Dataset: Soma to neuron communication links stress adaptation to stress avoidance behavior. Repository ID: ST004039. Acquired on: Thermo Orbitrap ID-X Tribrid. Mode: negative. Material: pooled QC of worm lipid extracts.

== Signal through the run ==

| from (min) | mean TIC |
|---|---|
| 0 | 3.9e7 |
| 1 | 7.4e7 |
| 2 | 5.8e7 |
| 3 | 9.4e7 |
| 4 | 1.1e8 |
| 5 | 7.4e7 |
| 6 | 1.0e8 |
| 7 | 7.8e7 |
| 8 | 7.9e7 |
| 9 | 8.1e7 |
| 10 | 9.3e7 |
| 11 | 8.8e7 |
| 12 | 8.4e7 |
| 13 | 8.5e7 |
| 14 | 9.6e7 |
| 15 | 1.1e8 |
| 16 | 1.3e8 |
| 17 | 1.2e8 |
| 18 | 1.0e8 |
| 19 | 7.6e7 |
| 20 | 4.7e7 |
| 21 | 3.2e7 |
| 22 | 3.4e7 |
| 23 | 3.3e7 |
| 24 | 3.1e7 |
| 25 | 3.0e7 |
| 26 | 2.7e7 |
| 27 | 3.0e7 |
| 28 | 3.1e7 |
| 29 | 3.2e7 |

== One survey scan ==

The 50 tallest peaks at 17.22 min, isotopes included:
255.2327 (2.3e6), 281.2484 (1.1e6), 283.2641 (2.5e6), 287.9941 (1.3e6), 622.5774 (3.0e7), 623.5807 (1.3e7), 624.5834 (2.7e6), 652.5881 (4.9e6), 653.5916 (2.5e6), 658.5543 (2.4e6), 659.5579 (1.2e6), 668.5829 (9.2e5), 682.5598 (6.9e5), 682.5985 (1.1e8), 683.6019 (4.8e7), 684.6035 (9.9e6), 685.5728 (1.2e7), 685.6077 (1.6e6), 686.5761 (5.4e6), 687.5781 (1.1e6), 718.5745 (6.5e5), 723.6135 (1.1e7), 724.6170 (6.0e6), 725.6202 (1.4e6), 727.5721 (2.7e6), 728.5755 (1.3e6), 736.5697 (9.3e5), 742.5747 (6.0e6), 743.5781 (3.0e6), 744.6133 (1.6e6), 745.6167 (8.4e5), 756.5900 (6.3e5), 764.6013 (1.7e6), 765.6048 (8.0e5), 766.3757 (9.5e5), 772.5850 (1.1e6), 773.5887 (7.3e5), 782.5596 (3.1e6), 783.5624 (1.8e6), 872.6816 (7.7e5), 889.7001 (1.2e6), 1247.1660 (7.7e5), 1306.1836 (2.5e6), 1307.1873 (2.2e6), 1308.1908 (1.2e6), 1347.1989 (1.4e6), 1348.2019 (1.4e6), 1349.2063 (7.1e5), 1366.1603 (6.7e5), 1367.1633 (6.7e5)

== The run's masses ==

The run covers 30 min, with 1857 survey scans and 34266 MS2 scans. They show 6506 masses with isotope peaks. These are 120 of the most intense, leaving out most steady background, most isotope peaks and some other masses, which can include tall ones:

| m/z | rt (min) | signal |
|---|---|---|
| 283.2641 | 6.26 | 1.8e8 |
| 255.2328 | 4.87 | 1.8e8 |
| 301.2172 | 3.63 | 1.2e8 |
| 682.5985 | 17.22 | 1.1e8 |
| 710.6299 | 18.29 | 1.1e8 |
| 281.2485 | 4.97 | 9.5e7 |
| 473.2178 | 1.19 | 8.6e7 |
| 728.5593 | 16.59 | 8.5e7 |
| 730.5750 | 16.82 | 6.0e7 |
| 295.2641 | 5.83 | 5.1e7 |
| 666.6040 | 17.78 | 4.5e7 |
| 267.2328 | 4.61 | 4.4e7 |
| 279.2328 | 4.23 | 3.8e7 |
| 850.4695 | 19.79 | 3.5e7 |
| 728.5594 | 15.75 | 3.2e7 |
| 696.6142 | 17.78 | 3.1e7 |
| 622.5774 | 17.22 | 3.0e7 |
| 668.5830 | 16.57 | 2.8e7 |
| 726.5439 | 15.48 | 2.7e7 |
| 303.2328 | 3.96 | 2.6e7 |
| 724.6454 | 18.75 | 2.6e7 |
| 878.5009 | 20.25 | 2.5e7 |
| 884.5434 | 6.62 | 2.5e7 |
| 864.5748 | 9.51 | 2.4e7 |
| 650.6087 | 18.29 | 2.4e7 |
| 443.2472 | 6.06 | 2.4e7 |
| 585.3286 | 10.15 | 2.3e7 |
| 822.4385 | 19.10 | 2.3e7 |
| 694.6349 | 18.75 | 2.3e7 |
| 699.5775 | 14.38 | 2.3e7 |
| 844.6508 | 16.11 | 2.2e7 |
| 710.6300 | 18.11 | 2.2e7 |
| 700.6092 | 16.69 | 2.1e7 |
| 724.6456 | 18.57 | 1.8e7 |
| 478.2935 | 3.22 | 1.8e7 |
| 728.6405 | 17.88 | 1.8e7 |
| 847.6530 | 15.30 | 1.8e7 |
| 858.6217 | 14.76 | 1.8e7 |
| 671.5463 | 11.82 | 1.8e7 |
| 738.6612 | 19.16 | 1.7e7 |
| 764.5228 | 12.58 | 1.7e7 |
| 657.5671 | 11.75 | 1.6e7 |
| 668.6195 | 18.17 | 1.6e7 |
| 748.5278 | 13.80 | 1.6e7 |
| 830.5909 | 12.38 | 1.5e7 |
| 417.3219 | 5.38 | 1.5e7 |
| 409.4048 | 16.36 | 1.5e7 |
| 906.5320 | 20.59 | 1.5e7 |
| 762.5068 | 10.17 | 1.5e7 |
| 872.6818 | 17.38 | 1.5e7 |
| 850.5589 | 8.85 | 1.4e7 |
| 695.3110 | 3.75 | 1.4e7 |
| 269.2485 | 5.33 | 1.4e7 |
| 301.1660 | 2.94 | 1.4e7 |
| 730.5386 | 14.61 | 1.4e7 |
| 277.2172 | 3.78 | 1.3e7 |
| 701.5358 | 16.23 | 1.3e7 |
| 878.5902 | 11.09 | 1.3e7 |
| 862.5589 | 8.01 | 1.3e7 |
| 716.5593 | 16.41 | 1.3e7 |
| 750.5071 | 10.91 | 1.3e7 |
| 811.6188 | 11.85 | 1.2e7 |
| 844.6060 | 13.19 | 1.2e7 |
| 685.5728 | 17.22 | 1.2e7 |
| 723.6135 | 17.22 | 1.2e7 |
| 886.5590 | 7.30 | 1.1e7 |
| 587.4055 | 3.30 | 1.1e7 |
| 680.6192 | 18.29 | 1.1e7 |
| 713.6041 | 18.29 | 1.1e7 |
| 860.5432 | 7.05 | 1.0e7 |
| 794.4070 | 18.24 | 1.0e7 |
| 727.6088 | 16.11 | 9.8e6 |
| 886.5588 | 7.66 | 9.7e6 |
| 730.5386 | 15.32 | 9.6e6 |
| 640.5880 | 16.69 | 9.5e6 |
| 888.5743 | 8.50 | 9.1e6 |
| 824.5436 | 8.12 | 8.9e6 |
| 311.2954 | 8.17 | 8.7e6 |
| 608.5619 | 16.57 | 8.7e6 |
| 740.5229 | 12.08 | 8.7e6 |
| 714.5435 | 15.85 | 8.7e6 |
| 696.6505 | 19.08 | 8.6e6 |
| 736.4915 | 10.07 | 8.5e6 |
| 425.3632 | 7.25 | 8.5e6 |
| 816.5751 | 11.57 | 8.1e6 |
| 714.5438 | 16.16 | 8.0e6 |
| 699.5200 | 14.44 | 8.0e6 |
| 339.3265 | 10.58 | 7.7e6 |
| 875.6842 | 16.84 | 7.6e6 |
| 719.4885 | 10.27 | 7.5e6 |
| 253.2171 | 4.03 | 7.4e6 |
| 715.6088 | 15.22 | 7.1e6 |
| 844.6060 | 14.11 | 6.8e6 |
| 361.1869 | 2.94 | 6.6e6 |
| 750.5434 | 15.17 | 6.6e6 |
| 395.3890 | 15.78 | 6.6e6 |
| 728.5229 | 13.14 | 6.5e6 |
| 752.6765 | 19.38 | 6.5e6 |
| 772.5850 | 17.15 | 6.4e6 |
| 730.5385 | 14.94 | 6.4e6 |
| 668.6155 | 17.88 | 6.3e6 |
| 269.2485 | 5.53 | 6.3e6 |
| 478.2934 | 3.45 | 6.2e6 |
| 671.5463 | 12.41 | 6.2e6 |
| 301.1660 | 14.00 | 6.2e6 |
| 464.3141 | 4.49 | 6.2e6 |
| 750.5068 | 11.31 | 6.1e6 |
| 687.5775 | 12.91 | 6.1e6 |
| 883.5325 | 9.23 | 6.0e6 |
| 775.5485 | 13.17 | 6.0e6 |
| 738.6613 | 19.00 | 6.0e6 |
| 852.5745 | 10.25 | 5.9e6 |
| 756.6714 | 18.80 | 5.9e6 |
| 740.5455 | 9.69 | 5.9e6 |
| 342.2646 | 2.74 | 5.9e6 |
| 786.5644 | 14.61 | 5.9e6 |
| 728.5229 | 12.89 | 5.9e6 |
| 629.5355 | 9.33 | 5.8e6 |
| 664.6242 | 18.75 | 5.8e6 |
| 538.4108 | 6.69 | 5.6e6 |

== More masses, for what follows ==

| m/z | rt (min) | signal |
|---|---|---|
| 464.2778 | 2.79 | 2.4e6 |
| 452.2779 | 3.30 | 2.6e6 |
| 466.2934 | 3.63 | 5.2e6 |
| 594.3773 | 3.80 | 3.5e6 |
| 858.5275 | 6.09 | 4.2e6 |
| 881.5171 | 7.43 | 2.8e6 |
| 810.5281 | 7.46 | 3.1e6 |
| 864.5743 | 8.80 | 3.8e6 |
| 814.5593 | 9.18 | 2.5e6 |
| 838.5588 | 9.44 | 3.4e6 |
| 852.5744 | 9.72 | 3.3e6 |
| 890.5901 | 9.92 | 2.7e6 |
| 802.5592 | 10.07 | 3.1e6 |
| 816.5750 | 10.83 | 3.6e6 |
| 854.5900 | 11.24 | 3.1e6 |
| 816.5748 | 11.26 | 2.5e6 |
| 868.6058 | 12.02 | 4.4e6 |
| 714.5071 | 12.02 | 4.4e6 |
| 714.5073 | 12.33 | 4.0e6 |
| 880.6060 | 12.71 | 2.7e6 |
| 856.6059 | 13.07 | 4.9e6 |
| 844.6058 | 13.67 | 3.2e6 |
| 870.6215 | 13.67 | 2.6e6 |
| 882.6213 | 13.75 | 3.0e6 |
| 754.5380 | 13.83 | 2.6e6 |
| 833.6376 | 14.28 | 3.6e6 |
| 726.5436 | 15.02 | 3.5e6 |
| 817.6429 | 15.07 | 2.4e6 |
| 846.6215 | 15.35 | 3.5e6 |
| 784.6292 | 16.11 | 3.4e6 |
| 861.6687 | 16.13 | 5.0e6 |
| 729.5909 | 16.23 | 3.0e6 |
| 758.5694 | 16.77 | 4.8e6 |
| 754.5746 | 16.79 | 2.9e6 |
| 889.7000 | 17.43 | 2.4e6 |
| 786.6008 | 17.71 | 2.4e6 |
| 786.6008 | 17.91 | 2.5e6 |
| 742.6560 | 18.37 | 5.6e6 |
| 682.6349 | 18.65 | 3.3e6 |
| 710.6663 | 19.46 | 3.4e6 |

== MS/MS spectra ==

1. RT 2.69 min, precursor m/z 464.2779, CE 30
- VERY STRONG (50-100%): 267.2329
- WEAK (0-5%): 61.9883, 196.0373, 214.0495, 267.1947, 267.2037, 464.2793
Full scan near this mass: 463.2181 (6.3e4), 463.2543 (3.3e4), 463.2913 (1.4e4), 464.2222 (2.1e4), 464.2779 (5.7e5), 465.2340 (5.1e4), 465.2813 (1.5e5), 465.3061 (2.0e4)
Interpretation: Lipid: LPE 17:1 (C22H44NO7P, [M-H]-). Double-bond position and branching are not determined.
Fragment ions: 464.2793: C22H43NO7P- precursor; 267.2329: C17H31O2- loss of C5H12NO5P

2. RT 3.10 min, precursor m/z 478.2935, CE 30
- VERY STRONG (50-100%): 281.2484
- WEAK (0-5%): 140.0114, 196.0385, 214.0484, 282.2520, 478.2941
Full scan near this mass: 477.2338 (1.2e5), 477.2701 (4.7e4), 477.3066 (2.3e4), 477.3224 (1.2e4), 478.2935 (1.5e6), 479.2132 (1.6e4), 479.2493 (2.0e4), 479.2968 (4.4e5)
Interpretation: [M-H]- of LPE 18:1, C23H46NO7P (rule-based lipid annotation). Double-bond position and branching are not determined.
Fragment ions: 478.2941: C23H45NO7P- precursor; 281.2484: C18H33O2- loss of C5H12NO5P

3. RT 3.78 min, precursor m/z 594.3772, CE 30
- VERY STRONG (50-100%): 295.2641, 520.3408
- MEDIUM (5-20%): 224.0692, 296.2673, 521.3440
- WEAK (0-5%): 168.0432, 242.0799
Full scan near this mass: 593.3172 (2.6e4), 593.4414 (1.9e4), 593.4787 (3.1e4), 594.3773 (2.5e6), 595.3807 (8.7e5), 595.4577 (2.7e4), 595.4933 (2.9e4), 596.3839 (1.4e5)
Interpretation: Tentatively the lipid LPC 19:1 (C27H54NO7P, [M+CH3COO]-).
Fragment ions: 520.3408: C26H51NO7P- loss of C3H6O2; 295.2641: C19H35O2-; 224.0692: C7H15NO5P-

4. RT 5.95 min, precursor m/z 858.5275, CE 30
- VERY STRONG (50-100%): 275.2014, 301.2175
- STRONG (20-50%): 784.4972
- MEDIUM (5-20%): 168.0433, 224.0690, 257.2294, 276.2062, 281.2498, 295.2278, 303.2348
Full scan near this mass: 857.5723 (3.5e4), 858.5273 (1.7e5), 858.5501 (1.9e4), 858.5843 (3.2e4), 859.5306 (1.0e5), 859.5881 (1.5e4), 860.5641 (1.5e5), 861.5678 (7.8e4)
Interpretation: Lipid PC 38:9 (C46H74NO8P, [M+CH3COO]-); chains and positions are not fixed.
Fragment ions: 301.2175: C20H29O2-; 295.2278: C18H31O3-; 275.2014: C18H27O2-; 224.0690: C7H15NO5P-; 168.0433: C4H11NO4P-

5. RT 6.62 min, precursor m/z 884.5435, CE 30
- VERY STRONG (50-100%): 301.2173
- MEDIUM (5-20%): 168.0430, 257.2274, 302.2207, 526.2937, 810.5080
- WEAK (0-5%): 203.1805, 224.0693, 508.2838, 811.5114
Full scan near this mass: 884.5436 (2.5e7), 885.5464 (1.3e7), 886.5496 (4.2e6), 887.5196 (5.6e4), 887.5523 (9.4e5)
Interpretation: [M+CH3COO]- of PC 20:5_20:5, C48H76NO8P (rule-based lipid annotation).
Fragment ions: 810.5080: C47H73NO8P- loss of C3H6O2; 526.2937: C27H45NO7P-; 301.2173: C20H29O2-; 257.2274: C19H29-; 168.0430: C4H11NO4P-

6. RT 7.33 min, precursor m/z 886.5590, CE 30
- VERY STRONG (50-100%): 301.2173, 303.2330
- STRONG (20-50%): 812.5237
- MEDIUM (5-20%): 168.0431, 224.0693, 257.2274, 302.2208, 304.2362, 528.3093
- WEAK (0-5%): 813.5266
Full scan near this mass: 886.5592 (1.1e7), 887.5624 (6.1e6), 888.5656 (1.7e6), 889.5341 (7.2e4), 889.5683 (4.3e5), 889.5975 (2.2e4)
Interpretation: Level 3: PC 20:4_20:5 | C48H78NO8P | [M+CH3COO]-.
Fragment ions: 812.5237: C47H75NO8P- loss of C3H6O2; 528.3093: C27H47NO7P-; 303.2330: C20H31O2-; 301.2173: C20H29O2-; 257.2274: C19H29-; 224.0693: C7H15NO5P-; 168.0431: C4H11NO4P-

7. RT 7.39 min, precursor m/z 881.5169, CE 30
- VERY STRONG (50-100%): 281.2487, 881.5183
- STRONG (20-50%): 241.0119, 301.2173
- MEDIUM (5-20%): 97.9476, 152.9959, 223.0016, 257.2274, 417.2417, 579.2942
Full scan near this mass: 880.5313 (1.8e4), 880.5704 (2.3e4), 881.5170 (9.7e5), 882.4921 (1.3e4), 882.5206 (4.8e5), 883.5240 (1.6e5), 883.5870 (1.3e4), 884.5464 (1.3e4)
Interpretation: Level 3: PI 18:1_20:5 | C47H79O13P | [M-H]-.
Fragment ions: 881.5183: C47H78O13P- precursor; 579.2942: C27H48O11P-; 417.2417: C21H38O6P-; 301.2173: C20H29O2-; 281.2487: C18H33O2-; 257.2274: C19H29-; 241.0119: C6H10O8P-; 223.0016: C6H8O7P-; 152.9959: C3H6O5P-

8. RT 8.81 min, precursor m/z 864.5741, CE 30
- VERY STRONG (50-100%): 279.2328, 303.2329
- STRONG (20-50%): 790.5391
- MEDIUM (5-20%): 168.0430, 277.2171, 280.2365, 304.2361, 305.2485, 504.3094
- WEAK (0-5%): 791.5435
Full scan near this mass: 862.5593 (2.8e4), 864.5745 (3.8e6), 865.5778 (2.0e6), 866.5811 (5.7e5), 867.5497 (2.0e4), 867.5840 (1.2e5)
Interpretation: Level 3: PC 18:2_20:4 | C46H80NO8P | [M+CH3COO]-. Double-bond positions are not determined.
Fragment ions: 790.5391: C45H77NO8P- loss of C3H6O2; 504.3094: C25H47NO7P-; 305.2485: C20H33O2-; 303.2329: C20H31O2-; 279.2328: C18H31O2-; 277.2171: C18H29O2-; 168.0430: C4H11NO4P-

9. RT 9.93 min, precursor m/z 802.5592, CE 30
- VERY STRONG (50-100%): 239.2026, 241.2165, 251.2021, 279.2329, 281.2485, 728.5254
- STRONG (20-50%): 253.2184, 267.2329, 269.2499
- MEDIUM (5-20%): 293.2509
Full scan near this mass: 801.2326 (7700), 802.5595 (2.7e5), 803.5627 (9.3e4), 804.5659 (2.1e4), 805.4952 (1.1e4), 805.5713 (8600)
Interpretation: Fragments are those of a phosphatidylcholine. Mass fits PC 33:2, C41H78NO8P, as [M+CH3COO]-. Sum composition; the individual chains are not resolved.
Fragment ions: 728.5254: C40H75NO8P- loss of C3H6O2; 281.2485: C18H33O2-; 279.2329: C18H31O2-; 267.2329: C17H31O2-; 251.2021: C16H27O2-; 241.2165: C15H29O2-

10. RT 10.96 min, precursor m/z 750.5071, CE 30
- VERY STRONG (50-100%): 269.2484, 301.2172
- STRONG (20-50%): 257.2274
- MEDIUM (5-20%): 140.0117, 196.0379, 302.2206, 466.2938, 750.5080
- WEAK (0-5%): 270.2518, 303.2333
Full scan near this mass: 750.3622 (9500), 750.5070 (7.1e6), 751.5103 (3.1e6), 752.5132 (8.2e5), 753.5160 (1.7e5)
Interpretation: Level 3: PE 17:0_20:5 | C42H74NO8P | [M-H]-. Chain lengths come from the fragments; sn-positions and double-bond positions are open.
Fragment ions: 750.5080: C42H73NO8P- precursor; 466.2938: C22H45NO7P-; 301.2172: C20H29O2-; 269.2484: C17H33O2-; 257.2274: C19H29-; 196.0379: C5H11NO5P-; 140.0117: C2H7NO4P-

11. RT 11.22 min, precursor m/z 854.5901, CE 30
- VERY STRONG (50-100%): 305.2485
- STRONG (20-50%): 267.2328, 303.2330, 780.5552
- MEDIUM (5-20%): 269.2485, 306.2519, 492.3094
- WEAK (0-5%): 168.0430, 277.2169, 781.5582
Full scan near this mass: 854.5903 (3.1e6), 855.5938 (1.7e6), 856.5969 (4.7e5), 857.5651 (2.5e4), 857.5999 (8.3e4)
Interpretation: The fragments point to phosphatidylcholine: PC 17:1_20:3, C45H82NO8P, [M+CH3COO]-.
Fragment ions: 780.5552: C44H79NO8P- loss of C3H6O2; 492.3094: C24H47NO7P-; 305.2485: C20H33O2-; 303.2330: C20H31O2-; 269.2485: C17H33O2-; 267.2328: C17H31O2-; 168.0430: C4H11NO4P-

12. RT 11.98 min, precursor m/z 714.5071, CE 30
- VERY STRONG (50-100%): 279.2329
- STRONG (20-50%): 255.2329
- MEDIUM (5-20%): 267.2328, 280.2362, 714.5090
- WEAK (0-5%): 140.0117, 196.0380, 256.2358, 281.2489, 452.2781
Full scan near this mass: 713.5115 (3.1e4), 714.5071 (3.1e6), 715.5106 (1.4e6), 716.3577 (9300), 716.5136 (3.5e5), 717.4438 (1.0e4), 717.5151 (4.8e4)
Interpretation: Lipid: PE 16:0_18:2 (C39H74NO8P, [M-H]-).
Fragment ions: 714.5090: C39H73NO8P- precursor; 279.2329: C18H31O2-; 267.2328: C17H31O2-; 255.2329: C16H31O2-

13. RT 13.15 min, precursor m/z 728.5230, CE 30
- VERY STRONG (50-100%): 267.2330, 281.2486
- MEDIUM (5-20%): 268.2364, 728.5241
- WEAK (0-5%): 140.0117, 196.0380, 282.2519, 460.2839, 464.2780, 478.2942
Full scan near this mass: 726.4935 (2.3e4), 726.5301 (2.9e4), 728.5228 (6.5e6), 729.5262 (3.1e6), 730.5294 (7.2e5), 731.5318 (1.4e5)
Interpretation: Lipid: PE 17:1_18:1 (C40H76NO8P, [M-H]-). Chain lengths come from the fragments; sn-positions and double-bond positions are open.
Fragment ions: 728.5241: C40H75NO8P- precursor; 281.2486: C18H33O2-; 267.2330: C17H31O2-

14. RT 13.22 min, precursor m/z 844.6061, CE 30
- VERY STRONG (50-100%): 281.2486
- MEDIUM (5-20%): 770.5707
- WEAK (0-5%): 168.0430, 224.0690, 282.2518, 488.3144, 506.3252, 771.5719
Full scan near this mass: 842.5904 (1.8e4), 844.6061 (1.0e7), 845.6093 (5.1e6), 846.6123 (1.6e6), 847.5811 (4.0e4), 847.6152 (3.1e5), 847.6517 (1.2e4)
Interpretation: [M+CH3COO]- of PC 18:1_18:1, C44H84NO8P (rule-based lipid annotation). Double-bond positions are not determined.
Fragment ions: 770.5707: C43H81NO8P- loss of C3H6O2; 506.3252: C25H49NO7P-; 281.2486: C18H33O2-

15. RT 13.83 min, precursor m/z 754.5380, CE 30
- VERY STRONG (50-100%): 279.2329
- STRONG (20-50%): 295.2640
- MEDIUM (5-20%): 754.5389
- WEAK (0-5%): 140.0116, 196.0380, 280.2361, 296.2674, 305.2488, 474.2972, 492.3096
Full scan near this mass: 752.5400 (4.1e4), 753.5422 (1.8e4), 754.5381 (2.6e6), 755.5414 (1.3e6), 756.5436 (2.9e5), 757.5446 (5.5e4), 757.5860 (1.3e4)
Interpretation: The fragments point to phosphatidylethanolamine: PE 18:2_19:1, C42H78NO8P, [M-H]-. Double-bond positions are not determined.
Fragment ions: 754.5389: C42H77NO8P- precursor; 492.3096: C24H47NO7P-; 295.2640: C19H35O2-; 279.2329: C18H31O2-

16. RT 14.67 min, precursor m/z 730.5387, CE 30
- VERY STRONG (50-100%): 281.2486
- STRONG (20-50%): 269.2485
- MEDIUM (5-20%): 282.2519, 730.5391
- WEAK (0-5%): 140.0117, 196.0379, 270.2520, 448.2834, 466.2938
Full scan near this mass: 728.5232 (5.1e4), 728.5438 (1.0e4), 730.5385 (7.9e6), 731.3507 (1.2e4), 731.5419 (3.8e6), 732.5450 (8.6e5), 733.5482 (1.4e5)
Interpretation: phosphatidylethanolamine; PE 17:0_18:1; C40H78NO8P; [M-H]-.
Fragment ions: 730.5391: C40H77NO8P- precursor; 466.2938: C22H45NO7P-; 281.2486: C18H33O2-; 269.2485: C17H33O2-

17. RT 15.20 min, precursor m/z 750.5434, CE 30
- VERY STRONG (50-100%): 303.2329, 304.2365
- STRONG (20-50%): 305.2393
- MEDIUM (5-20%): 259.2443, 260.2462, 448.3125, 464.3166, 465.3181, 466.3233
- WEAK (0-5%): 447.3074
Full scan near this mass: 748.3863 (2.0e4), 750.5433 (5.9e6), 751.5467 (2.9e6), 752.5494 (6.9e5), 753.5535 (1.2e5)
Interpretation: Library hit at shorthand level: PE O-38:5 | C43H78NO7P | [M-H]-. Only the total of carbons and double bonds is known. (ether phosphatidylethanolamine).
Fragment ions: 303.2329: C20H31O2-

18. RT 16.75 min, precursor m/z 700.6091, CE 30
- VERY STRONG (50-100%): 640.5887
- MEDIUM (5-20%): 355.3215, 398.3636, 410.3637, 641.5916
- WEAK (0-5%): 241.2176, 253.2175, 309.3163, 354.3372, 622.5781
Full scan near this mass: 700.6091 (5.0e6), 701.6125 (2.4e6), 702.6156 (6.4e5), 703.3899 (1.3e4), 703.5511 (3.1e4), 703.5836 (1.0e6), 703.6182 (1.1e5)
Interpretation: Lipid Cer 39:0;O4 (C39H79NO5, [M+CH3COO]-); chains and positions are not fixed.
Fragment ions: 640.5887: C39H78NO5- loss of C2H4O2; 410.3637: C25H48NO3-; 398.3636: C24H48NO3-; 355.3215: C22H43O3-

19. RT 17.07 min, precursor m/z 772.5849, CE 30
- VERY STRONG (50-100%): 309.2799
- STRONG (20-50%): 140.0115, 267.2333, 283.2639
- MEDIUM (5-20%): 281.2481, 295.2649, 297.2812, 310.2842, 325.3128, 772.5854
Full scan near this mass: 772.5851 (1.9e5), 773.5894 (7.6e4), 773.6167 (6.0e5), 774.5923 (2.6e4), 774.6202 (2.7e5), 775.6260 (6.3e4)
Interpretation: [M-H]- of PE 18:0_20:1, C43H84NO8P (rule-based lipid annotation).
Fragment ions: 772.5854: C43H83NO8P- precursor; 309.2799: C20H37O2-; 295.2649: C19H35O2-; 283.2639: C18H35O2-; 281.2481: C18H33O2-; 267.2333: C17H31O2-; 140.0115: C2H7NO4P-

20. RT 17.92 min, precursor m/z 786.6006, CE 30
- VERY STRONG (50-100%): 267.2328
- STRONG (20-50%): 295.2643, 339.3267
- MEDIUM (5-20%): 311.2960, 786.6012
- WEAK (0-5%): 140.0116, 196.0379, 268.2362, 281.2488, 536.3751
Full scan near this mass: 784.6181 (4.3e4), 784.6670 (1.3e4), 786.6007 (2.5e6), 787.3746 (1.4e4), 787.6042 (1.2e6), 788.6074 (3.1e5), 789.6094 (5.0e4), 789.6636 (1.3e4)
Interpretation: PE 17:1_22:0, C44H86NO8P, [M-H]-; phosphatidylethanolamine by its class-specific fragments. Double-bond positions are not determined.
Fragment ions: 786.6012: C44H85NO8P- precursor; 339.3267: C22H43O2-; 311.2960: C20H39O2-; 295.2643: C19H35O2-; 267.2328: C17H31O2-; 140.0116: C2H7NO4P-

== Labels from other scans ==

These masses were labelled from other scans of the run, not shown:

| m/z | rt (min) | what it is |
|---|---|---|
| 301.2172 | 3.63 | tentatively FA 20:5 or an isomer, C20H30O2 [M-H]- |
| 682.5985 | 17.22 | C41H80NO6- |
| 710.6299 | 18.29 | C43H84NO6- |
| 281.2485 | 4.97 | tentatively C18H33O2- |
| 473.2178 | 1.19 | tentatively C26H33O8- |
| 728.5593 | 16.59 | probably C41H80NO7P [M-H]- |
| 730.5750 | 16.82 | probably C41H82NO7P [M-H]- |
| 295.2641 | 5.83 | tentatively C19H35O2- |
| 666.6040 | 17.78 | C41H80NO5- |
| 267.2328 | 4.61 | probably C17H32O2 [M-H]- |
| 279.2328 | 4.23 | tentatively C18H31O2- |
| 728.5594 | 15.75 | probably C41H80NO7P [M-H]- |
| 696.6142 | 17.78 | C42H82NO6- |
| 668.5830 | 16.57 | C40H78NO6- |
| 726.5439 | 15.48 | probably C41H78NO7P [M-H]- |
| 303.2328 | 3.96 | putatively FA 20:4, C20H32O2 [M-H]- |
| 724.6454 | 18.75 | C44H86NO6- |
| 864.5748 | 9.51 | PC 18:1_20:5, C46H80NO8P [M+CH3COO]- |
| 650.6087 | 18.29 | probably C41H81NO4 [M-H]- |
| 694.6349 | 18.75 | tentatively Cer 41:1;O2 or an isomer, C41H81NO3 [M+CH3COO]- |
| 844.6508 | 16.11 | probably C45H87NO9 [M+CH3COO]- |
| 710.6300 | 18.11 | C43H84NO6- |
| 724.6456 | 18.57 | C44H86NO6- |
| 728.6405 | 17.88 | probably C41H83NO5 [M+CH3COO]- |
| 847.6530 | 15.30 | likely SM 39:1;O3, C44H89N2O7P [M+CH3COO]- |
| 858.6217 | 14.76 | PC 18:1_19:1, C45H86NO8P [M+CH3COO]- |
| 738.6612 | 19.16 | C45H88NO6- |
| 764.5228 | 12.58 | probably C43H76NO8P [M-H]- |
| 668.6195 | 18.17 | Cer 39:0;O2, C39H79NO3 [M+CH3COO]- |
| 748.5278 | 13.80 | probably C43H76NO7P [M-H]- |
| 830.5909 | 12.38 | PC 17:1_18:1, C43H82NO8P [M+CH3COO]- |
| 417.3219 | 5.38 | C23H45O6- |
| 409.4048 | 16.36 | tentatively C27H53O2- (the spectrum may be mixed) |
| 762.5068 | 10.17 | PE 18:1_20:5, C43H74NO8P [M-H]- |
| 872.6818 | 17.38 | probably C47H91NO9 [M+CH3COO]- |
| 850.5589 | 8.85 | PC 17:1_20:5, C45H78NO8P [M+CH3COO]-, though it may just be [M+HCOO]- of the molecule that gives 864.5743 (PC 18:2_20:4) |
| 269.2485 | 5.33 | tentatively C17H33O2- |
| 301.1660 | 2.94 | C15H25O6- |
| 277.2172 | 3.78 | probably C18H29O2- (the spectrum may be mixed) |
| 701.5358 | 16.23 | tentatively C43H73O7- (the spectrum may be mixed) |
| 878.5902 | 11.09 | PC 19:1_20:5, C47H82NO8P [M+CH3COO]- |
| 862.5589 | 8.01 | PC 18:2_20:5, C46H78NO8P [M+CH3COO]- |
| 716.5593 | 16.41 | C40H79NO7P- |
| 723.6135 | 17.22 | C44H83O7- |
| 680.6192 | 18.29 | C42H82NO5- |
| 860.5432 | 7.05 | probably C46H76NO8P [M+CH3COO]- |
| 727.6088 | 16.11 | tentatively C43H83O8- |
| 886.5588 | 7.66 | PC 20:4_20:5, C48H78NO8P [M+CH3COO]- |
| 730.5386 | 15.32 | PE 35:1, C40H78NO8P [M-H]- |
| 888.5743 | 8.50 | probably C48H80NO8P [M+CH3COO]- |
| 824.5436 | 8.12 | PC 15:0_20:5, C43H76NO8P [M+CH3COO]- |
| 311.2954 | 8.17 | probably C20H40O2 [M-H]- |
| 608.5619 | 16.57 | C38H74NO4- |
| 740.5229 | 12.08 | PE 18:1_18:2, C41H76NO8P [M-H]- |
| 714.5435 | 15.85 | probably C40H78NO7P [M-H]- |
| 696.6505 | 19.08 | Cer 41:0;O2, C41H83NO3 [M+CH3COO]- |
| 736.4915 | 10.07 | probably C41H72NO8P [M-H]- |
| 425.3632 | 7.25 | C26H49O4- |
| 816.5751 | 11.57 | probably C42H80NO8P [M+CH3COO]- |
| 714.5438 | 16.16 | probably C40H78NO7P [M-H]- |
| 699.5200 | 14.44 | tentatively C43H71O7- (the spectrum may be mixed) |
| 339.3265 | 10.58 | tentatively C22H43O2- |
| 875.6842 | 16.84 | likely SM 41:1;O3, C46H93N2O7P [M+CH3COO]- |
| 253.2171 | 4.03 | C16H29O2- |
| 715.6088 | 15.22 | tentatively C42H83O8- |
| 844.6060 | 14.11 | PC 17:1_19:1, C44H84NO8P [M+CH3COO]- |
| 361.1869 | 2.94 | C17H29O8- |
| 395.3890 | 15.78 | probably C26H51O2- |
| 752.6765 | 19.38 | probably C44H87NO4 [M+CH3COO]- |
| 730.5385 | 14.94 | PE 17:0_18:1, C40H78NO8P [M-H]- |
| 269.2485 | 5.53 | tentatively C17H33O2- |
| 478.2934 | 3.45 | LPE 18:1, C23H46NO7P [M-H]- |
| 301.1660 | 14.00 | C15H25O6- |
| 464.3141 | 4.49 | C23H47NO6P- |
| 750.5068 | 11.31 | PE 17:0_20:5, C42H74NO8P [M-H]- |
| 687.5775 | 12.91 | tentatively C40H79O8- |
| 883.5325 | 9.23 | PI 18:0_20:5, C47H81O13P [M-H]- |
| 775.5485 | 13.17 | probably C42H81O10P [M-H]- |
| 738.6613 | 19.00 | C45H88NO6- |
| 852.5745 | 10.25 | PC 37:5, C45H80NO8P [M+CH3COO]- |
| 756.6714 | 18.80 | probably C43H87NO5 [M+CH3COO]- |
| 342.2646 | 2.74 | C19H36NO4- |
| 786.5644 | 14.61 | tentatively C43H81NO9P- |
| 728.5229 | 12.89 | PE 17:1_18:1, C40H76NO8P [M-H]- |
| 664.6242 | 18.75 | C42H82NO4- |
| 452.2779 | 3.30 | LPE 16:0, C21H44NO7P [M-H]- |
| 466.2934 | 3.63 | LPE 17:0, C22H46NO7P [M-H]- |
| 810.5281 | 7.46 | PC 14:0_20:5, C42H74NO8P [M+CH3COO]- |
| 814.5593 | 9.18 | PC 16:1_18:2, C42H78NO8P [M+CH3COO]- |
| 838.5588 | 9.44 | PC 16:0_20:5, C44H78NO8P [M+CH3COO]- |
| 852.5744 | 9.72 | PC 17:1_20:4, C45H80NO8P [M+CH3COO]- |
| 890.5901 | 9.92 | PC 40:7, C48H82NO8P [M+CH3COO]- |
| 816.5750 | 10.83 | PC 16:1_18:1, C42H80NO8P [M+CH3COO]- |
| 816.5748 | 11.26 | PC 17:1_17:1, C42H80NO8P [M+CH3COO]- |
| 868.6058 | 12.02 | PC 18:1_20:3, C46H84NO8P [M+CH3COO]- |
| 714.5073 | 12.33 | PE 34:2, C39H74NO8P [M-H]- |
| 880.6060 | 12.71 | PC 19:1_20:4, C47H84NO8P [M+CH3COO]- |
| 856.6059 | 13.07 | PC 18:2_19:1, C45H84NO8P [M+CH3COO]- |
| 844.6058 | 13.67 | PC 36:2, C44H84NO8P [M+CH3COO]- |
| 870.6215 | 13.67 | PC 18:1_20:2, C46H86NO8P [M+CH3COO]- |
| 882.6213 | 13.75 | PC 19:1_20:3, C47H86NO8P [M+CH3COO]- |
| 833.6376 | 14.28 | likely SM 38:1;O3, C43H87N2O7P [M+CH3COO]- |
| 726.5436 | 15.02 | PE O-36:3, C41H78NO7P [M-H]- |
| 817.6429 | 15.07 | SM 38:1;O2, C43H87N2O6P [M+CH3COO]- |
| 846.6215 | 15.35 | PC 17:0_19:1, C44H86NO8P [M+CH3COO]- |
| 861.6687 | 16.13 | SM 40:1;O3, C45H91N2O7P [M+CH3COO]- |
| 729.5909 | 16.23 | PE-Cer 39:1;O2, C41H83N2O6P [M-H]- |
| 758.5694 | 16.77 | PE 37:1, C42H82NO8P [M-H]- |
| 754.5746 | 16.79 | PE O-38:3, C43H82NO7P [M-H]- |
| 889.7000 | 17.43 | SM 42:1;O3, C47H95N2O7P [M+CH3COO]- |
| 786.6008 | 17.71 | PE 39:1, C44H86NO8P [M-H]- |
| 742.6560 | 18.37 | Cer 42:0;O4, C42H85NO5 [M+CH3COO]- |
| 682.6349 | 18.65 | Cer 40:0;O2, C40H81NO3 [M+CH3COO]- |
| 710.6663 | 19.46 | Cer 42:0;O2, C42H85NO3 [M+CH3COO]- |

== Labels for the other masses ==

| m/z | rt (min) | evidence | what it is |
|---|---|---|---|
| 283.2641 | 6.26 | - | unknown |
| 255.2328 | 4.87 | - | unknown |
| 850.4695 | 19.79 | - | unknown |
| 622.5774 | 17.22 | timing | probably [M-H]- of the molecule that gives 682.5985 (C39H77NO4) |
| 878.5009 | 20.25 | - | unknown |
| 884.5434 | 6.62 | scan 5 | PC 20:5_20:5, C48H76NO8P [M+CH3COO]- |
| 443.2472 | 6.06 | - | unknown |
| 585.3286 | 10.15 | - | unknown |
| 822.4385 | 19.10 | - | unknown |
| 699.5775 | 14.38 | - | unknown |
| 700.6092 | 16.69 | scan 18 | Cer 39:0;O4, C39H79NO5 [M+CH3COO]- |
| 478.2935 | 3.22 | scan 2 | LPE 18:1, C23H46NO7P [M-H]- |
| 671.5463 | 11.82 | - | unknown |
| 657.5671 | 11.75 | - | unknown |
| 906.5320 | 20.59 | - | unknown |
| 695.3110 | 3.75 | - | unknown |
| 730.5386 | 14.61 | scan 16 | PE 17:0_18:1, C40H78NO8P [M-H]- |
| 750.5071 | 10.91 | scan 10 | PE 17:0_20:5, C42H74NO8P [M-H]- |
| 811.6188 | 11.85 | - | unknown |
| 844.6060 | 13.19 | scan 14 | PC 18:1_18:1, C44H84NO8P [M+CH3COO]- |
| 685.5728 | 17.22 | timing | probably [M+NO3]- of the molecule that gives 682.5985 (C39H77NO4) |
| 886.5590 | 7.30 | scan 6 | PC 20:4_20:5, C48H78NO8P [M+CH3COO]- |
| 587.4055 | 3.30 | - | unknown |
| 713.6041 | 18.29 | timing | probably [M+NO3]- of the molecule that gives 650.6087 (C41H81NO4) |
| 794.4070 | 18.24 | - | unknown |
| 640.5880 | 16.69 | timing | probably [M-H]- of the molecule that gives 700.6092 (Cer 39:0;O4) |
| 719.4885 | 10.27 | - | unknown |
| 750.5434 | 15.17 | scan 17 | putatively PE O-38:5, C43H78NO7P [M-H]- |
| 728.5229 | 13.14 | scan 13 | PE 17:1_18:1, C40H76NO8P [M-H]- |
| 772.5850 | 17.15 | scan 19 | PE 18:0_20:1, C43H84NO8P [M-H]- |
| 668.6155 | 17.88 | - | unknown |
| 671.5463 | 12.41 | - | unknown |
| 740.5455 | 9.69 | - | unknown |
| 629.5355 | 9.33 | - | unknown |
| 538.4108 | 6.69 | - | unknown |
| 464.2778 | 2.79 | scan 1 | LPE 17:1, C22H44NO7P [M-H]- |
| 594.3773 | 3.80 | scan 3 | tentatively LPC 19:1, C27H54NO7P [M+CH3COO]- |
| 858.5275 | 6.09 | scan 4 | PC 38:9, C46H74NO8P [M+CH3COO]- |
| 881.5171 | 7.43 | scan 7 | PI 18:1_20:5, C47H79O13P [M-H]- |
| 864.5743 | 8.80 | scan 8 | PC 18:2_20:4, C46H80NO8P [M+CH3COO]- |
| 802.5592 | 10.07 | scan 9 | PC 33:2, C41H78NO8P [M+CH3COO]- |
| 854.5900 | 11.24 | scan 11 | PC 17:1_20:3, C45H82NO8P [M+CH3COO]- |
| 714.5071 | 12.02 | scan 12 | PE 16:0_18:2, C39H74NO8P [M-H]- |
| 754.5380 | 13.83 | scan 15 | PE 18:2_19:1, C42H78NO8P [M-H]- |
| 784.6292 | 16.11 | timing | probably [M-H]- of the molecule that gives 844.6508 (C45H87NO9) |
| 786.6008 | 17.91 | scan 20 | PE 17:1_22:0, C44H86NO8P [M-H]- |

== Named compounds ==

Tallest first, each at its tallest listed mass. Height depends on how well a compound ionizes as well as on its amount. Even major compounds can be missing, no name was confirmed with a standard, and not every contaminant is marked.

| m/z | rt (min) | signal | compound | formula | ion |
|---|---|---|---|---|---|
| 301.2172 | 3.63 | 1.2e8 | tentatively FA 20:5 or an isomer | C20H30O2 | [M-H]- |
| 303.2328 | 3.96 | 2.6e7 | putatively FA 20:4 | C20H32O2 | [M-H]- |
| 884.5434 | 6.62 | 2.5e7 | PC 20:5_20:5 | C48H76NO8P | [M+CH3COO]- |
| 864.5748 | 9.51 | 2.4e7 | PC 18:1_20:5 | C46H80NO8P | [M+CH3COO]- |
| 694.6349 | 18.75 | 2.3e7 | tentatively Cer 41:1;O2 or an isomer | C41H81NO3 | [M+CH3COO]- |
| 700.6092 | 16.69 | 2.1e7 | Cer 39:0;O4 | C39H79NO5 | [M+CH3COO]- |
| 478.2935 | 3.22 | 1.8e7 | LPE 18:1 | C23H46NO7P | [M-H]- |
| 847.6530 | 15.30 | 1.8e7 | likely SM 39:1;O3 | C44H89N2O7P | [M+CH3COO]- |
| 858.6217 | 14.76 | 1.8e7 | PC 18:1_19:1 | C45H86NO8P | [M+CH3COO]- |
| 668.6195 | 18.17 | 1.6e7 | Cer 39:0;O2 | C39H79NO3 | [M+CH3COO]- |
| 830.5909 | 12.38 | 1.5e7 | PC 17:1_18:1 | C43H82NO8P | [M+CH3COO]- |
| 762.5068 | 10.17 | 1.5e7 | PE 18:1_20:5 | C43H74NO8P | [M-H]- |
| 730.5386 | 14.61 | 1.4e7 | PE 17:0_18:1 | C40H78NO8P | [M-H]- |
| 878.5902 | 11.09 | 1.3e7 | PC 19:1_20:5 | C47H82NO8P | [M+CH3COO]- |
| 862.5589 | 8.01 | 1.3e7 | PC 18:2_20:5 | C46H78NO8P | [M+CH3COO]- |
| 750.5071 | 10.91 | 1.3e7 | PE 17:0_20:5 | C42H74NO8P | [M-H]- |
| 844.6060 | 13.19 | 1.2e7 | PC 18:1_18:1 | C44H84NO8P | [M+CH3COO]- |
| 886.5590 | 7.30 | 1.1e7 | PC 20:4_20:5 | C48H78NO8P | [M+CH3COO]- |
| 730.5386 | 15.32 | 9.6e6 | PE 35:1 | C40H78NO8P | [M-H]- |
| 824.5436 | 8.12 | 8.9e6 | PC 15:0_20:5 | C43H76NO8P | [M+CH3COO]- |
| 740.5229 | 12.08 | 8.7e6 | PE 18:1_18:2 | C41H76NO8P | [M-H]- |
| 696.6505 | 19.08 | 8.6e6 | Cer 41:0;O2 | C41H83NO3 | [M+CH3COO]- |
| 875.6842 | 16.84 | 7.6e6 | likely SM 41:1;O3 | C46H93N2O7P | [M+CH3COO]- |
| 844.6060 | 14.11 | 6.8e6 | PC 17:1_19:1 | C44H84NO8P | [M+CH3COO]- |
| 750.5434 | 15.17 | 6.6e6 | putatively PE O-38:5 | C43H78NO7P | [M-H]- |
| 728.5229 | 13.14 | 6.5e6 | PE 17:1_18:1 | C40H76NO8P | [M-H]- |
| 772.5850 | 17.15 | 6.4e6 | PE 18:0_20:1 | C43H84NO8P | [M-H]- |
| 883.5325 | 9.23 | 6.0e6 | PI 18:0_20:5 | C47H81O13P | [M-H]- |
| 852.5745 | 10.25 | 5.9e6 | PC 37:5 | C45H80NO8P | [M+CH3COO]- |
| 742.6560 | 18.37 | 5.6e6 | Cer 42:0;O4 | C42H85NO5 | [M+CH3COO]- |
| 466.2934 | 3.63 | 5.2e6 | LPE 17:0 | C22H46NO7P | [M-H]- |
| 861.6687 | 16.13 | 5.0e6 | SM 40:1;O3 | C45H91N2O7P | [M+CH3COO]- |
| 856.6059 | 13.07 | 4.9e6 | PC 18:2_19:1 | C45H84NO8P | [M+CH3COO]- |
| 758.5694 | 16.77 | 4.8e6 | PE 37:1 | C42H82NO8P | [M-H]- |
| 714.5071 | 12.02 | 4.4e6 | PE 16:0_18:2 | C39H74NO8P | [M-H]- |
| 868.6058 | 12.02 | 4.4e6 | PC 18:1_20:3 | C46H84NO8P | [M+CH3COO]- |
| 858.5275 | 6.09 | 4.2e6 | PC 38:9 | C46H74NO8P | [M+CH3COO]- |
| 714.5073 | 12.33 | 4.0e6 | PE 34:2 | C39H74NO8P | [M-H]- |
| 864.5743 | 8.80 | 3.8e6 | PC 18:2_20:4 | C46H80NO8P | [M+CH3COO]- |
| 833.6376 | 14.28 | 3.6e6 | likely SM 38:1;O3 | C43H87N2O7P | [M+CH3COO]- |
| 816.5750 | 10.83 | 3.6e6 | PC 16:1_18:1 | C42H80NO8P | [M+CH3COO]- |
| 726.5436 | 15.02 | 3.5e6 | PE O-36:3 | C41H78NO7P | [M-H]- |
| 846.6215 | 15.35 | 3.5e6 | PC 17:0_19:1 | C44H86NO8P | [M+CH3COO]- |
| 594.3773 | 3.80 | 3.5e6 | tentatively LPC 19:1 | C27H54NO7P | [M+CH3COO]- |
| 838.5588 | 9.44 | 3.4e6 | PC 16:0_20:5 | C44H78NO8P | [M+CH3COO]- |
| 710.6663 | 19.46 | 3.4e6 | Cer 42:0;O2 | C42H85NO3 | [M+CH3COO]- |
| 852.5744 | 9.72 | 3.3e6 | PC 17:1_20:4 | C45H80NO8P | [M+CH3COO]- |
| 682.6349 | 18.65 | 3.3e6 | Cer 40:0;O2 | C40H81NO3 | [M+CH3COO]- |
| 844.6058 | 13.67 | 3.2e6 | PC 36:2 | C44H84NO8P | [M+CH3COO]- |
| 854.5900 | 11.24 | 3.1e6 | PC 17:1_20:3 | C45H82NO8P | [M+CH3COO]- |
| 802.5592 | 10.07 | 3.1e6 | PC 33:2 | C41H78NO8P | [M+CH3COO]- |
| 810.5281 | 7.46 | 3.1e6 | PC 14:0_20:5 | C42H74NO8P | [M+CH3COO]- |
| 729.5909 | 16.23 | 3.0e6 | PE-Cer 39:1;O2 | C41H83N2O6P | [M-H]- |
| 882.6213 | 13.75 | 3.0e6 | PC 19:1_20:3 | C47H86NO8P | [M+CH3COO]- |
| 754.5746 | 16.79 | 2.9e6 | PE O-38:3 | C43H82NO7P | [M-H]- |
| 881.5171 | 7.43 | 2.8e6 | PI 18:1_20:5 | C47H79O13P | [M-H]- |
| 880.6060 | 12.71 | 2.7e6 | PC 19:1_20:4 | C47H84NO8P | [M+CH3COO]- |
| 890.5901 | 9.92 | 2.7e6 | PC 40:7 | C48H82NO8P | [M+CH3COO]- |
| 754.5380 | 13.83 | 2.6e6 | PE 18:2_19:1 | C42H78NO8P | [M-H]- |
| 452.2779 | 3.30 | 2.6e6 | LPE 16:0 | C21H44NO7P | [M-H]- |
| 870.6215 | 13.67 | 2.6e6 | PC 18:1_20:2 | C46H86NO8P | [M+CH3COO]- |
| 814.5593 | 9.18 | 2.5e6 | PC 16:1_18:2 | C42H78NO8P | [M+CH3COO]- |
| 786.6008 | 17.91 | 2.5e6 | PE 17:1_22:0 | C44H86NO8P | [M-H]- |
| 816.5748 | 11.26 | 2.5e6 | PC 17:1_17:1 | C42H80NO8P | [M+CH3COO]- |
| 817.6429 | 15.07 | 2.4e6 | SM 38:1;O2 | C43H87N2O6P | [M+CH3COO]- |
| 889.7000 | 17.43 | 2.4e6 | SM 42:1;O3 | C47H95N2O7P | [M+CH3COO]- |
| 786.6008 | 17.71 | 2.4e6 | PE 39:1 | C44H86NO8P | [M-H]- |
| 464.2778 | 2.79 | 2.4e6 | LPE 17:1 | C22H44NO7P | [M-H]- |